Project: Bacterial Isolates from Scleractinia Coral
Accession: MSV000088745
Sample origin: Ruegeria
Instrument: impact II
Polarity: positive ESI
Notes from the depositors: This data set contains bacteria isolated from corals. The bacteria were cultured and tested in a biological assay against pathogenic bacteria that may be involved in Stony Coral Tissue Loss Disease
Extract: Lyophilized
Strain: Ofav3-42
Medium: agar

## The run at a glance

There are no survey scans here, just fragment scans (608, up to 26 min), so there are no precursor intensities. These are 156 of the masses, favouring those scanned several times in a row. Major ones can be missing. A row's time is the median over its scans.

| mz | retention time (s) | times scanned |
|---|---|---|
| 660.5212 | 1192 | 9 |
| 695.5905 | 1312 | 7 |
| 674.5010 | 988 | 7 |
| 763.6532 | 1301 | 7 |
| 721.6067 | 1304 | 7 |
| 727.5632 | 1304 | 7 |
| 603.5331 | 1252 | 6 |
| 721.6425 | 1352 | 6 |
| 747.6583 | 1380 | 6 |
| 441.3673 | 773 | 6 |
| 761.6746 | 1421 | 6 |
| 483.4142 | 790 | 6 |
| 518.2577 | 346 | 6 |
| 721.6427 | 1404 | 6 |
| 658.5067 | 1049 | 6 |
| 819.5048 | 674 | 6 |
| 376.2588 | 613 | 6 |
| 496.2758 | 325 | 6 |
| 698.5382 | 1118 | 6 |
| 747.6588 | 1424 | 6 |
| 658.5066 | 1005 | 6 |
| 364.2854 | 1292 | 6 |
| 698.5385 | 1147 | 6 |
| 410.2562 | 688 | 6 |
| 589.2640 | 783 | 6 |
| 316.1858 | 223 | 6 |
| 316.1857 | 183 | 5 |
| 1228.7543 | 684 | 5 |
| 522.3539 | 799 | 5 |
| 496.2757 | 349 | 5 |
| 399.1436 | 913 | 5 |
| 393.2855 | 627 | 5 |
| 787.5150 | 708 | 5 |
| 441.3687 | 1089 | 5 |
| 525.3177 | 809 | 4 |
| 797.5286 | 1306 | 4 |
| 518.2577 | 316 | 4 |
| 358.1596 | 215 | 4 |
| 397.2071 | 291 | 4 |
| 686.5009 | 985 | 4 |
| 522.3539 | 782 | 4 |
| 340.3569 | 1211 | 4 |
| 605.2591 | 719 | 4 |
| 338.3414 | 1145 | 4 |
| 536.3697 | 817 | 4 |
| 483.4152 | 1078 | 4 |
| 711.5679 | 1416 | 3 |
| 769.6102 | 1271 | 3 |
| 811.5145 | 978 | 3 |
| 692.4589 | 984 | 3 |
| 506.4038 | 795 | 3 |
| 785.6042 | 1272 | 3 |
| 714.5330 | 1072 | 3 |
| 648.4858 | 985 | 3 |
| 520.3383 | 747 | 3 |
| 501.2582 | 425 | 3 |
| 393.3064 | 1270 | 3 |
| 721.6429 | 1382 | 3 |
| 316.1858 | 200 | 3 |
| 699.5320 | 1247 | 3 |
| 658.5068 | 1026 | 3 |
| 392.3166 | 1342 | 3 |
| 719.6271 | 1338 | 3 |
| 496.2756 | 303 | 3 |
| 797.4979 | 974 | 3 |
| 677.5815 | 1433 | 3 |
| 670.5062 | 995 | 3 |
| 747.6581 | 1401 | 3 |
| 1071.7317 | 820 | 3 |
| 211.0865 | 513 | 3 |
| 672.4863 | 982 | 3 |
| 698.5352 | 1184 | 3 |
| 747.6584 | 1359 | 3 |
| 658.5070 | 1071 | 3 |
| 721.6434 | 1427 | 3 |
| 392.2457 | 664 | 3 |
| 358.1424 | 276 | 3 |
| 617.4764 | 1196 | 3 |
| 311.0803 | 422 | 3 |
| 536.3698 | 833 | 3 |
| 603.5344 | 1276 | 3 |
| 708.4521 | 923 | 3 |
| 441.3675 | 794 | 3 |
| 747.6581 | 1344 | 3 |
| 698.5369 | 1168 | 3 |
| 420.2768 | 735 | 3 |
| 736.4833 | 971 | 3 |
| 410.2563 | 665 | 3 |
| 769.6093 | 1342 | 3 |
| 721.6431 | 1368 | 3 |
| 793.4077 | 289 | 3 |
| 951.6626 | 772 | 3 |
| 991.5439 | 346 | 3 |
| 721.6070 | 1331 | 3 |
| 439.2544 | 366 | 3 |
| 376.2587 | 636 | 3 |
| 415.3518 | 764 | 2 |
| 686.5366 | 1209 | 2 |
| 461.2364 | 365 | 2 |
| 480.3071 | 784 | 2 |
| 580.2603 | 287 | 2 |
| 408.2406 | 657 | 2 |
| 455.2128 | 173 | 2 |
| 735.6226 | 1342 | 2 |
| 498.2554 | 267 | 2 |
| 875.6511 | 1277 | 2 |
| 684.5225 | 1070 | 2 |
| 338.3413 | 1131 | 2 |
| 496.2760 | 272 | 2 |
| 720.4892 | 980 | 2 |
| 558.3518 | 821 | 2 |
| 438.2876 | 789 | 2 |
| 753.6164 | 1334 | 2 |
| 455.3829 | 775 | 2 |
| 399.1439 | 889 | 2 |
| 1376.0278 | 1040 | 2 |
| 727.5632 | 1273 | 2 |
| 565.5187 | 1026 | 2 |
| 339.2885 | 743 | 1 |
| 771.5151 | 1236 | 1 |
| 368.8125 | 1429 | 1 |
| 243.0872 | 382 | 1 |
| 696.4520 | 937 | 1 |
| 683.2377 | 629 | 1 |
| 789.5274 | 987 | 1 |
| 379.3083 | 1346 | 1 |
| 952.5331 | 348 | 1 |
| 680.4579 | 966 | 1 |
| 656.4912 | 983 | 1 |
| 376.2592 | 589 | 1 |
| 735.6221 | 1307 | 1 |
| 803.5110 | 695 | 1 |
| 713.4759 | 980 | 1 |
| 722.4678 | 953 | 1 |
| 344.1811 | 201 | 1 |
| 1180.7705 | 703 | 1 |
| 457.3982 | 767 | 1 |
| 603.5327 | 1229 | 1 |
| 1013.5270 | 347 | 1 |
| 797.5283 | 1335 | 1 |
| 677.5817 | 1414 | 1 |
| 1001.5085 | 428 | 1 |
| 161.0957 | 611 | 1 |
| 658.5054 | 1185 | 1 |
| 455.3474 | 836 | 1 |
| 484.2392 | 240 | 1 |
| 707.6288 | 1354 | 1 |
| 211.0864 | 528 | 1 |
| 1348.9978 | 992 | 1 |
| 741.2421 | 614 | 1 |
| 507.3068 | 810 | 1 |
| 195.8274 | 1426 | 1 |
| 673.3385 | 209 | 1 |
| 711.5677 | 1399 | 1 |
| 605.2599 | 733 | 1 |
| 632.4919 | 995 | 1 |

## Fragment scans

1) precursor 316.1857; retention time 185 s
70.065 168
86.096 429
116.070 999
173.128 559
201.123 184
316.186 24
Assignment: C14H26N3O5+; most likely C14H25N3O5 as [M+H]+. No structure assigned. Estimated probability 1.00. Likely class: Carboxylic acids and derivatives.
Peak formulas, by exact mass:
- 70.065 C4H8N+
- 86.096 C5H12N+
- 116.070 C5H10NO2+
- 173.128 C8H17N2O2+
- 201.123 C9H17N2O3+
- 316.186 C14H26N3O5+ precursor
Structure candidates for C14H25N3O5 [M+H]+, most likely first:
- Ser-Ile-Pro, CCC(C)C(NC(=O)C(N)CO)C(=O)N1CCCC1C(=O)O, p=22%
- Ser-Leu-Pro, CC(C)CC(NC(=O)C(N)CO)C(=O)N1CCCC1C(=O)O, p=17%
- none of these, p=61%

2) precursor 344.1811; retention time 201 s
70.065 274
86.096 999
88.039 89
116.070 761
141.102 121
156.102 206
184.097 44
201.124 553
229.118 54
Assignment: [M+H]+ of C15H25N3O6; a weak lead is Asp-Ile-Pro, CCC(C)C(NC(=O)C(N)CC(=O)O)C(=O)N1CCCC1C(=O)O or something close to it. Estimated probability 0.57. Likely class: Carboxylic acids and derivatives.
Peak formulas, by exact mass:
- 70.065 C4H8N+
- 86.096 C5H12N+
- 88.039 C3H6NO2+
- 116.070 C5H10NO2+
- 141.102 C7H13N2O+
- 156.102 C8H14NO2+
- 184.097 C9H14NO3+
- 201.124 C9H17N2O3+
- 229.118 C10H17N2O4+

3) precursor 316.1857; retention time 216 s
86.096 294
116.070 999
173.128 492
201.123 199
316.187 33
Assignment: C14H26N3O5+; most likely C14H25N3O5 as [M+H]+. No structure assigned. Estimated probability 1.00. Likely class: Carboxylic acids and derivatives.
Peak formulas, by exact mass:
- 86.096 C5H12N+
- 116.070 C5H10NO2+
- 173.128 C8H17N2O2+
- 201.123 C9H17N2O3+
- 316.187 C14H26N3O5+ precursor
Structure candidates for C14H25N3O5 [M+H]+, most likely first:
- Ser-Ile-Pro, CCC(C)C(NC(=O)C(N)CO)C(=O)N1CCCC1C(=O)O, p=22%
- Ser-Leu-Pro, CC(C)CC(NC(=O)C(N)CO)C(=O)N1CCCC1C(=O)O, p=17%
- none of these, p=61%

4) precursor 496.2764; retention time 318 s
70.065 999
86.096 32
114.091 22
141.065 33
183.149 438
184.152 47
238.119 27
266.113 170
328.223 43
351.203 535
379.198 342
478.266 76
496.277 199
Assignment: C23H38N5O7+; most likely C23H37N5O7 as [M+H]+. No structure assigned. Estimated probability 0.93. Likely class: Polypeptides.
Peak formulas, by exact mass:
- 70.065 C4H8N+
- 183.149 C10H19N2O+
- 266.113 C12H16N3O4+
- 328.223 C16H30N3O4+
- 351.203 C17H27N4O4+
- 379.198 C18H27N4O5+
- 478.266 C23H36N5O6+ loss of H2O
- 496.277 C23H38N5O7+ precursor
Structure candidates for C23H37N5O7 [M+H]+, most likely first:
- CCC(C)C(NC(=O)C1CCCN1C(=O)CNC(=O)C1CCC(=O)N1)C(=O)NC(C(=O)O)C(C)C (in silico), p=8%
- CC(C)CC(NC(=O)C1CCCN1C(=O)CNC(=O)C1CCC(=O)N1)C(=O)NC(C(=O)O)C(C)C (in silico), p=6%
- none of these, p=86%

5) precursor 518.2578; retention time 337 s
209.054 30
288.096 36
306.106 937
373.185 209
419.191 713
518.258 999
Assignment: C23H37N5NaO7+; most likely C23H37N5O7 as [M+Na]+. No structure assigned. Estimated probability 0.98. Likely class: Polypeptides.
Structure candidates for C23H37N5O7 [M+Na]+, most likely first:
- CCC(C)C(NC(=O)C1CCCN1C(=O)CNC(=O)C1CCC(=O)N1)C(=O)NC(C(=O)O)C(C)C (in silico), p=15%
- CC(C)CC(NC(=O)C1CCCN1C(=O)CNC(=O)C1CCC(=O)N1)C(=O)NC(C(=O)O)C(C)C (in silico), p=7%
- none of these, p=78%

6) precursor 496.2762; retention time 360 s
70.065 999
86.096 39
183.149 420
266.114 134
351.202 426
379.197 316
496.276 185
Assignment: This mass peaks at the same time as that of scan 5, and the two masses fit one molecule, C23H37N5O7, as [M+Na]+ there and [M+H]+ here. That would make the ion C23H38N5O7+.
Peak formulas, by exact mass:
- 70.065 C4H8N+
- 183.149 C10H19N2O+
- 266.114 C12H16N3O4+
- 351.202 C17H27N4O4+
- 379.197 C18H27N4O5+
- 496.276 C23H38N5O7+ precursor
Structure candidates for C23H37N5O7 [M+H]+, most likely first:
- CCC(C)C(NC(=O)C1CCCN1C(=O)CNC(=O)C1CCC(=O)N1)C(=O)NC(C(=O)O)C(C)C (in silico), p=8%
- CC(C)CC(NC(=O)C1CCCN1C(=O)CNC(=O)C1CCC(=O)N1)C(=O)NC(C(=O)O)C(C)C (in silico), p=6%
- none of these, p=86%

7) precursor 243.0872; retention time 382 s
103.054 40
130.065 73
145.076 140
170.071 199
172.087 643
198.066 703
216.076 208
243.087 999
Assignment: Putatively lumichrome (C12H10N4O2, [M+H]+): Cc1cc2nc3nc(O)nc(O)c3nc2cc1C. Compound class: Organoheterocyclic compounds > Pteridines and derivatives.
Peak formulas, by exact mass:
- 103.054 C8H7+
- 130.065 C9H8N+
- 145.076 C9H9N2+ loss of C3H2N2O2
- 170.071 C10H8N3+ loss of C2H3NO2
- 172.087 C10H10N3+ loss of C2HNO2
- 198.066 C11H8N3O+ loss of CH3NO
- 216.076 C11H10N3O2+ loss of HCN
- 243.087 C12H11N4O2+ precursor

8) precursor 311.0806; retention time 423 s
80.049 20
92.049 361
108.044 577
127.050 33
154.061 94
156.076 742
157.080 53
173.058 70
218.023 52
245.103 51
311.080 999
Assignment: C12H14N4O4S, seen as [M+H]+. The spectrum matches Sulfadimethoxine, O(C)c1cc(NS(=O)(=O)c2ccc(N)cc2)nc(OC)n1 (MSI level 2). Class: Benzenoids > Benzene and substituted derivatives.
Peak formulas, by exact mass:
- 80.049 C5H6N+
- 92.049 C6H6N+ (piece *c1ccc(N)cc1)
- 108.044 C6H6NO+
- 127.050 C5H7N2O2+
- 154.061 C6H8N3O2+ (piece *Nc1cc(OC)nc(OC)n1)
- 156.076 C6H10N3O2+ (piece *Nc1cc(OC)nc(OC)n1)
- 218.023 C6H8N3O4S+ (piece *S(=O)(=O)Nc1cc(OC)nc(OC)n1)
- 245.103 C12H13N4O2+ loss of H2O2S
- 311.080 C12H15N4O4S+ precursor

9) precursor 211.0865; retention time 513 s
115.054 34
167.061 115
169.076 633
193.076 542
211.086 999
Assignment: Likely 1-acetyl beta carboline, CC(=O)c1nccc2c1[nH]c1ccccc12 (C13H10N2O, [M+H]+). Estimated probability 0.74.
Peak formulas, by exact mass:
- 115.054 C9H7+ loss of C4H4N2O
- 167.061 C11H7N2+ loss of C2H4O
- 169.076 C11H9N2+ loss of C2H2O
- 193.076 C13H9N2+ loss of H2O
- 211.086 C13H11N2O+ precursor
Structure candidates for C13H10N2O [M+H]+, most likely first:
- 1-acetyl beta carboline, CC(=O)c1nccc2c1[nH]c1ccccc12, p=74%
- 1-(3H-benzo[e]benzimidazol-2-yl)ethanone, CC(=O)c1nc2c(ccc3ccccc32)[nH]1, p=5%
- none of these, p=21%

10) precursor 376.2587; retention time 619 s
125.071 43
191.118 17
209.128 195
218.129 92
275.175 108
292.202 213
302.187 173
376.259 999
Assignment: [M+H]+ of C21H33N3O3; best candidate, uncertain: CC(C)(C)C(=O)Nc1cc(NC(=O)C(C)(C)C)cc(NC(=O)C(C)(C)C)c1. Estimated probability 0.69. Likely class: Benzene and substituted derivatives.
Peak formulas, by exact mass:
- 125.071 C6H9N2O+
- 191.118 C11H15N2O+
- 209.128 C11H17N2O2+
- 218.129 C12H16N3O+
- 275.175 C16H23N2O2+
- 292.202 C16H26N3O2+ loss of C5H8O
- 302.187 C17H24N3O2+ loss of C4H10O
- 376.259 C21H34N3O3+ precursor
Structure candidates for C21H33N3O3 [M+H]+, most likely first:
- CC(C)(C)C(=O)Nc1cc(NC(=O)C(C)(C)C)cc(NC(=O)C(C)(C)C)c1, p=69%
- none of these, p=31%

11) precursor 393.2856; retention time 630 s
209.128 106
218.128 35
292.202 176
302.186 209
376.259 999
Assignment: [M+NH4]+ of C21H33N3O3; best candidate, uncertain: CC(C)(C)C(=O)Nc1cc(NC(=O)C(C)(C)C)cc(NC(=O)C(C)(C)C)c1. Estimated probability 0.65. Likely class: Benzene and substituted derivatives.
Peak formulas, by exact mass:
- 209.128 C11H17N2O2+
- 292.202 C16H26N3O2+
- 302.186 C19H26O3+•
- 376.259 C21H34N3O3+ loss of NH3
Structure candidates for C21H33N3O3 [M+NH4]+, most likely first:
- CC(C)(C)C(=O)Nc1cc(NC(=O)C(C)(C)C)cc(NC(=O)C(C)(C)C)c1, p=65%
- N-[3,5-bis(2-methylbutanoylamino)phenyl]-2-methylbutanamide, CCC(C)C(=O)Nc1cc(NC(=O)C(C)CC)cc(NC(=O)C(C)CC)c1, p=5%
- none of these, p=30%

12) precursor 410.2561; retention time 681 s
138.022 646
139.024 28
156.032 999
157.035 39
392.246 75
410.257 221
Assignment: C19H40NO6S+; most likely C19H39NO6S as [M+H]+. No structure assigned. Estimated probability 0.81.
Peak formulas, by exact mass:
- 138.022 C3H8NO3S+
- 156.032 C3H10NO4S+
- 392.246 C19H38NO5S+ loss of H2O
- 410.257 C19H40NO6S+ precursor

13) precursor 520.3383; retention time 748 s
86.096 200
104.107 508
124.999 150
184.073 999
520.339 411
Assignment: Lipid: LPC 18:2 (C26H50NO7P, [M+H]+).
Peak formulas, by exact mass:
- 86.096 C5H12N+
- 104.107 C5H14NO+
- 124.999 C2H6O4P+
- 184.073 C5H15NO4P+
- 520.339 C26H51NO7P+ precursor

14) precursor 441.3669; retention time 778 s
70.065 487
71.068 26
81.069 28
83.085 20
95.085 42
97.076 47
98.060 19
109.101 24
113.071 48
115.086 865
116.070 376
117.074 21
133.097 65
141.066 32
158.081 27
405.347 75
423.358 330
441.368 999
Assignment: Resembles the [M+H]+ spectrum of FA 17:1 amide of ornithine (m/z 383.3268); the precursor differs by +C3H6O. (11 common, 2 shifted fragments) Likely C25H48N2O4, observed as [M+H]+. The scaffold is a hypothesis.
Peak formulas, by exact mass:
- 70.065 C4H8N+
- 81.069 C6H9+
- 83.085 C6H11+
- 95.085 C7H11+
- 97.076 C5H9N2+
- 98.060 C5H8NO+
- 109.101 C8H13+
- 115.086 C5H11N2O+
- 116.070 C5H10NO2+
- 133.097 C5H13N2O2+
- 405.347 C25H45N2O2+ loss of 2 H2O
- 423.358 C25H47N2O3+ loss of H2O
- 441.368 C25H49N2O4+ precursor

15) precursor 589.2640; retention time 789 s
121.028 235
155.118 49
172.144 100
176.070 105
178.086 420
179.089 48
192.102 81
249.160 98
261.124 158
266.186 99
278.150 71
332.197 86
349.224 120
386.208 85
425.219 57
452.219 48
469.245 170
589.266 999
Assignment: C32H37N4O7+; most likely C32H36N4O7 as [M+H]+. No structure assigned. Estimated probability 0.86. Likely class: Benzene and substituted derivatives.
Peak formulas, by exact mass:
- 121.028 C7H5O2+
- 155.118 C8H15N2O+
- 172.144 C8H18N3O+
- 176.070 C10H10NO2+
- 178.086 C10H12NO2+
- 192.102 C11H14NO2+
- 249.160 C14H21N2O2+
- 261.124 C14H17N2O3+
- 266.186 C14H24N3O2+
- 278.150 C14H20N3O3+
- 332.197 C18H26N3O3+
- 386.208 C21H28N3O4+
- 425.219 C23H29N4O4+
- 469.245 C25H33N4O5+
- 589.266 C32H37N4O7+ precursor
Structure candidates for C32H36N4O7 [M+H]+, most likely first:
- CC1OC(c2ccccc2O)=NC1C(=O)N(CCCCNC(=O)c1ccccc1O)CCCNC(=O)c1ccccc1O (in silico), p=22%
- none of these, p=78%

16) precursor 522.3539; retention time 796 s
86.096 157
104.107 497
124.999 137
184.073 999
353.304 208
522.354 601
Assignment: lysophosphatidylcholine; LPC 18:1; C26H52NO7P; [M+H]+. Double-bond position and branching are not determined.
Peak formulas, by exact mass:
- 86.096 C5H12N+
- 104.107 C5H14NO+
- 124.999 C2H6O4P+
- 184.073 C5H15NO4P+
- 353.304 C22H41O3+
- 522.354 C26H53NO7P+ precursor

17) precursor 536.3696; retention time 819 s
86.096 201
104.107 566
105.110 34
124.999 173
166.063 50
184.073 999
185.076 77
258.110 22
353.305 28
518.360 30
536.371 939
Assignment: lysophosphatidylcholine; LPC 19:1; C27H54NO7P; [M+H]+.
Peak formulas, by exact mass:
- 86.096 C5H12N+
- 104.107 C5H14NO+
- 124.999 C2H6O4P+
- 166.063 C5H13NO3P+
- 184.073 C5H15NO4P+
- 536.371 C27H55NO7P+ precursor

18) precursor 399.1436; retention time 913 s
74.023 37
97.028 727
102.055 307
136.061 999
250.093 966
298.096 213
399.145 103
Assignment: [M+H]+, C15H22N6O5S, C[S+](CCC(N)C(=O)[O-])CC1OC(n2cnc3c(N)ncnc32)C(O)C1O, S-adenosyl-L-methionine [level 2]. Class: 5-deoxyribonucleosides.
Peak formulas, by exact mass:
- 97.028 C5H5O2+
- 102.055 C4H8NO2+
- 136.061 C5H6N5+ protonated adenine
- 250.093 C10H12N5O3+ (piece *CC1OC(n2cnc3c(N)ncnc32)C(O)C1O)
- 298.096 C11H16N5O3S+
- 399.145 C15H23N6O5S+ precursor

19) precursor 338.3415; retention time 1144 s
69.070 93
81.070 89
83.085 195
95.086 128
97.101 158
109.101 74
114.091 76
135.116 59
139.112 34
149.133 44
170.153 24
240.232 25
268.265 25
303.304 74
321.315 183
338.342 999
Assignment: Tentative: FA 22:1 amide (C22H43NO, [M+H]+). Belongs to fatty acid amide.
Peak formulas, by exact mass:
- 69.070 C5H9+
- 81.070 C6H9+
- 83.085 C6H11+
- 95.086 C7H11+
- 97.101 C7H13+
- 109.101 C8H13+
- 114.091 C6H12NO+
- 135.116 C10H15+
- 149.133 C11H17+
- 303.304 C22H39+ loss of H2O + NH3
- 321.315 C22H41O+ loss of NH3
- 338.342 C22H44NO+ precursor

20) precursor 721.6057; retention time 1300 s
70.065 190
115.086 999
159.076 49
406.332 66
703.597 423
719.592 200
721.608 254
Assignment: C43H81N2O6+; most likely C43H80N2O6 as [M+H]+. No structure assigned. Estimated probability 0.91.
Peak formulas, by exact mass:
- 70.065 C4H8N+
- 115.086 C5H11N2O+
- 159.076 C6H11N2O3+
- 406.332 C25H44NO3+
- 703.597 C43H79N2O5+ loss of H2O
- 721.608 C43H81N2O6+ precursor

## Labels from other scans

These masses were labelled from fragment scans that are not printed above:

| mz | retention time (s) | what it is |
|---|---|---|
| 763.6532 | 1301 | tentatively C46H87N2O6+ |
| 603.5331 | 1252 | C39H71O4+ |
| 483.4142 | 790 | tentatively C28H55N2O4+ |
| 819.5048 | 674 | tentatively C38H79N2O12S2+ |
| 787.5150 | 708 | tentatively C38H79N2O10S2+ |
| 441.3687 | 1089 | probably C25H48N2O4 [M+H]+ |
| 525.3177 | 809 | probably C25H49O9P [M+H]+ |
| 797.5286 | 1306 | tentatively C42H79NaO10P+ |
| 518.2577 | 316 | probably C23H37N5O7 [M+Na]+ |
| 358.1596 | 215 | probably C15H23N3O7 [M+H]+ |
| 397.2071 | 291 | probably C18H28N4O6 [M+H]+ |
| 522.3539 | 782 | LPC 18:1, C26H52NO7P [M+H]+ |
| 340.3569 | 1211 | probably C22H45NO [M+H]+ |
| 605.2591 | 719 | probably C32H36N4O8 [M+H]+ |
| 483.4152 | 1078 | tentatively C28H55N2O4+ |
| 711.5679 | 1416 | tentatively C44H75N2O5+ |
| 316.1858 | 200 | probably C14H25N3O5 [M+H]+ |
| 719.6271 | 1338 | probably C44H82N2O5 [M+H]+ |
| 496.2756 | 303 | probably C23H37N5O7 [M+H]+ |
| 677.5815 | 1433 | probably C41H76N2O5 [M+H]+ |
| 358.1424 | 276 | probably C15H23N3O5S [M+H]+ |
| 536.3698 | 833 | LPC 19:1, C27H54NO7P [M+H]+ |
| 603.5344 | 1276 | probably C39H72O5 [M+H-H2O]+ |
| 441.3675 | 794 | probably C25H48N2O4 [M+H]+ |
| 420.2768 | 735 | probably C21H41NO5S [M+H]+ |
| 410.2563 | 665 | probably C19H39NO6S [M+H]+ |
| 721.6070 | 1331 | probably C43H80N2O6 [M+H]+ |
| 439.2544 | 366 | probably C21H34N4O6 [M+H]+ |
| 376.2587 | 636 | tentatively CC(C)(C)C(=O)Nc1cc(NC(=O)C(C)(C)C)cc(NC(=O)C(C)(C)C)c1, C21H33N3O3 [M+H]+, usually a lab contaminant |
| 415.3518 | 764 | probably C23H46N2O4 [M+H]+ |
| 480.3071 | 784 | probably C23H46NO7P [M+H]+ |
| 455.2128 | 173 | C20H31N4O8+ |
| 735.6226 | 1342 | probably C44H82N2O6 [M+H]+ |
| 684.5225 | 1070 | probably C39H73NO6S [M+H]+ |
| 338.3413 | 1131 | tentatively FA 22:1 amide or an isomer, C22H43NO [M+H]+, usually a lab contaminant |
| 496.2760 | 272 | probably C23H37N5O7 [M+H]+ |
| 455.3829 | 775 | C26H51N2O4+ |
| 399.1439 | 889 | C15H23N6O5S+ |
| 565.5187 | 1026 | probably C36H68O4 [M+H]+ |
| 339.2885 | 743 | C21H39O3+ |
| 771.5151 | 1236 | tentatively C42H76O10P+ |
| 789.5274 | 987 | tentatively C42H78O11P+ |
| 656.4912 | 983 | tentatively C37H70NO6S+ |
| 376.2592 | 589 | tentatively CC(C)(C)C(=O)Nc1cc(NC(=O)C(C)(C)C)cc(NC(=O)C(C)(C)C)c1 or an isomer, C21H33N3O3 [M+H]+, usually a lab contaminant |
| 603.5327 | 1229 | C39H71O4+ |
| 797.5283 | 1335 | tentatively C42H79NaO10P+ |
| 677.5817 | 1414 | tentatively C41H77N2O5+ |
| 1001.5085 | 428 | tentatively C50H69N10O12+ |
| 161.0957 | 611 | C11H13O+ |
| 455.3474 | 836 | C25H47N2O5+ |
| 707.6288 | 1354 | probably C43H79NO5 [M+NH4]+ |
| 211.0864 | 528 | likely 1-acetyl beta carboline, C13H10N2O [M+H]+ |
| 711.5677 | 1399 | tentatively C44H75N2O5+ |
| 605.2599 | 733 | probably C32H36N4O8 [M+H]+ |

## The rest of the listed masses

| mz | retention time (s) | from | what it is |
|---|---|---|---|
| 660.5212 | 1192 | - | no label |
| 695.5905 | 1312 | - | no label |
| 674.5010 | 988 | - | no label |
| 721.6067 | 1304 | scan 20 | probably C43H80N2O6 [M+H]+ |
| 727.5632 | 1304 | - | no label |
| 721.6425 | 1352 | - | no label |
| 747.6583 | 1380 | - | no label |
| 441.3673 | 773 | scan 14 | probably C25H48N2O4 [M+H]+ |
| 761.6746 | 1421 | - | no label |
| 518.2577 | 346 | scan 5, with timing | probably [M+Na]+ of the molecule that gives 496.2757 (C23H37N5O7) |
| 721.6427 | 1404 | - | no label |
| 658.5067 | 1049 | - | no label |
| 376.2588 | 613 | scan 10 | tentatively CC(C)(C)C(=O)Nc1cc(NC(=O)C(C)(C)C)cc(NC(=O)C(C)(C)C)c1, C21H33N3O3 [M+H]+, usually a lab contaminant |
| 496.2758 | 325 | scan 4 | probably C23H37N5O7 [M+H]+ |
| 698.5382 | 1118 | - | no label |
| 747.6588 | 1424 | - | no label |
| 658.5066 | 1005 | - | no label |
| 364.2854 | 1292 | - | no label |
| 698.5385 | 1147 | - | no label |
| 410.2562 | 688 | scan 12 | probably C19H39NO6S [M+H]+ |
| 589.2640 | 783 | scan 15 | probably C32H36N4O7 [M+H]+ |
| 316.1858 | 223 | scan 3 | probably C14H25N3O5 [M+H]+ |
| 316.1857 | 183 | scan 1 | probably C14H25N3O5 [M+H]+ |
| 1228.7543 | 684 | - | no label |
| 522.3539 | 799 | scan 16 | LPC 18:1, C26H52NO7P [M+H]+ |
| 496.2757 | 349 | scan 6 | probably C23H37N5O7 [M+H]+ |
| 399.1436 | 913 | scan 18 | putatively S-adenosyl-L-methionine, C15H22N6O5S [M+H]+ |
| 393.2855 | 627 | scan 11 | tentatively CC(C)(C)C(=O)Nc1cc(NC(=O)C(C)(C)C)cc(NC(=O)C(C)(C)C)c1, C21H33N3O3 [M+NH4]+, usually a lab contaminant |
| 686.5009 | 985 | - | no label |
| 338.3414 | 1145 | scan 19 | tentatively FA 22:1 amide or an isomer, C22H43NO [M+H]+, usually a lab contaminant |
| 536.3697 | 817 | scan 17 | LPC 19:1, C27H54NO7P [M+H]+ |
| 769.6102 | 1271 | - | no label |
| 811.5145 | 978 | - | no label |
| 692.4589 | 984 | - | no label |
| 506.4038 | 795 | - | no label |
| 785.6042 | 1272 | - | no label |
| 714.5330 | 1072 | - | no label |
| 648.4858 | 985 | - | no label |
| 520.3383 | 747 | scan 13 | LPC 18:2, C26H50NO7P [M+H]+ |
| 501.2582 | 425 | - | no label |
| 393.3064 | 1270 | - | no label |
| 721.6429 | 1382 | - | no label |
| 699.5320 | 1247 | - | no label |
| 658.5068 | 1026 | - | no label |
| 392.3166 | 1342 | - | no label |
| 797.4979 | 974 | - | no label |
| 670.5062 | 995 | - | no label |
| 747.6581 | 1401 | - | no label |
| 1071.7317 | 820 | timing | probably [2M+H]+ of the molecule that gives 536.3697 (LPC 19:1) |
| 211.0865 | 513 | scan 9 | likely 1-acetyl beta carboline, C13H10N2O [M+H]+ |
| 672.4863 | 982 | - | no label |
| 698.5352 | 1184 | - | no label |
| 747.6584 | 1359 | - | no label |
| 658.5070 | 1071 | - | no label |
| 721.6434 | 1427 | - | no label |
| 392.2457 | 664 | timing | probably [M+H-H2O]+ of the molecule that gives 410.2563 (C19H39NO6S) |
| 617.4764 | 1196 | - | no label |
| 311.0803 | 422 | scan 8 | putatively Sulfadimethoxine, C12H14N4O4S [M+H]+, often an added standard |
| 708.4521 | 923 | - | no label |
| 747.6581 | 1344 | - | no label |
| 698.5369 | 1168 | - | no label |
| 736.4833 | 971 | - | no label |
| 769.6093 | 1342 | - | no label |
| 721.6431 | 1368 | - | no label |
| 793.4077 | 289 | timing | probably [2M+H]+ of the molecule that gives 397.2071 (C18H28N4O6) |
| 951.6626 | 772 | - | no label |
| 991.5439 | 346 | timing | probably [2M+H]+ of the molecule that gives 496.2757 (C23H37N5O7) |
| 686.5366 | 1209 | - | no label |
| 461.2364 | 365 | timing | probably [M+Na]+ of the molecule that gives 439.2544 (C21H34N4O6) |
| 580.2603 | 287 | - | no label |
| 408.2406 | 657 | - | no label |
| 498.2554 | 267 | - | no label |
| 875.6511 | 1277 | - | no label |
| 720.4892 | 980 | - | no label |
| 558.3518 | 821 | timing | probably [M+Na]+ of the molecule that gives 536.3697 (LPC 19:1) |
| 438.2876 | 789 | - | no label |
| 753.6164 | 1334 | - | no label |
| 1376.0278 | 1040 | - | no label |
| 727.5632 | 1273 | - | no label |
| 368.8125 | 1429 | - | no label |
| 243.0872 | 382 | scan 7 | putatively lumichrome, C12H10N4O2 [M+H]+ |
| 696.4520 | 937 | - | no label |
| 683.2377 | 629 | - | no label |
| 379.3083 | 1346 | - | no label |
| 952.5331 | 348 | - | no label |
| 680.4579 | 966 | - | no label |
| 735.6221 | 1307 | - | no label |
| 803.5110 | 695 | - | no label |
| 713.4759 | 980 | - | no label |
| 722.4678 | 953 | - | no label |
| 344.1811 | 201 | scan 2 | tentatively Asp-Ile-Pro or an isomer, C15H25N3O6 [M+H]+ |
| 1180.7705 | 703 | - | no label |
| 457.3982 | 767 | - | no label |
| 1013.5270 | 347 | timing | probably [2M+Na]+ of the molecule that gives 496.2757 (C23H37N5O7) |
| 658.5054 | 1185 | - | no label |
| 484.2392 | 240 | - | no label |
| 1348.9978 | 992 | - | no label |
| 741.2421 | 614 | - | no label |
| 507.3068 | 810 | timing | probably [M+H-H2O]+ of the molecule that gives 525.3177 (C25H49O9P) |
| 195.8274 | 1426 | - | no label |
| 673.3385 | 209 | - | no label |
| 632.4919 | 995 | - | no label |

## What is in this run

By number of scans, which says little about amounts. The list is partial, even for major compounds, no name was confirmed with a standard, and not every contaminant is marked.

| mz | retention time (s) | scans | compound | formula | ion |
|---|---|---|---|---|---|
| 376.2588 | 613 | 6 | tentatively CC(C)(C)C(=O)Nc1cc(NC(=O)C(C)(C)C)cc(NC(=O)C(C)(C)C)c1, usually a lab contaminant | C21H33N3O3 | [M+H]+ |
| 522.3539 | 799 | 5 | LPC 18:1 | C26H52NO7P | [M+H]+ |
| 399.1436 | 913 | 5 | putatively S-adenosyl-L-methionine | C15H22N6O5S | [M+H]+ |
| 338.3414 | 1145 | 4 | tentatively FA 22:1 amide or an isomer, usually a lab contaminant | C22H43NO | [M+H]+ |
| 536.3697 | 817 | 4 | LPC 19:1 | C27H54NO7P | [M+H]+ |
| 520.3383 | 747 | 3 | LPC 18:2 | C26H50NO7P | [M+H]+ |
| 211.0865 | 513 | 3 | likely 1-acetyl beta carboline | C13H10N2O | [M+H]+ |
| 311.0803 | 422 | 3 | putatively Sulfadimethoxine, often an added standard | C12H14N4O4S | [M+H]+ |
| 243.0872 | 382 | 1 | putatively lumichrome | C12H10N4O2 | [M+H]+ |
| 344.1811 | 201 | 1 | tentatively Asp-Ile-Pro or an isomer | C15H25N3O6 | [M+H]+ |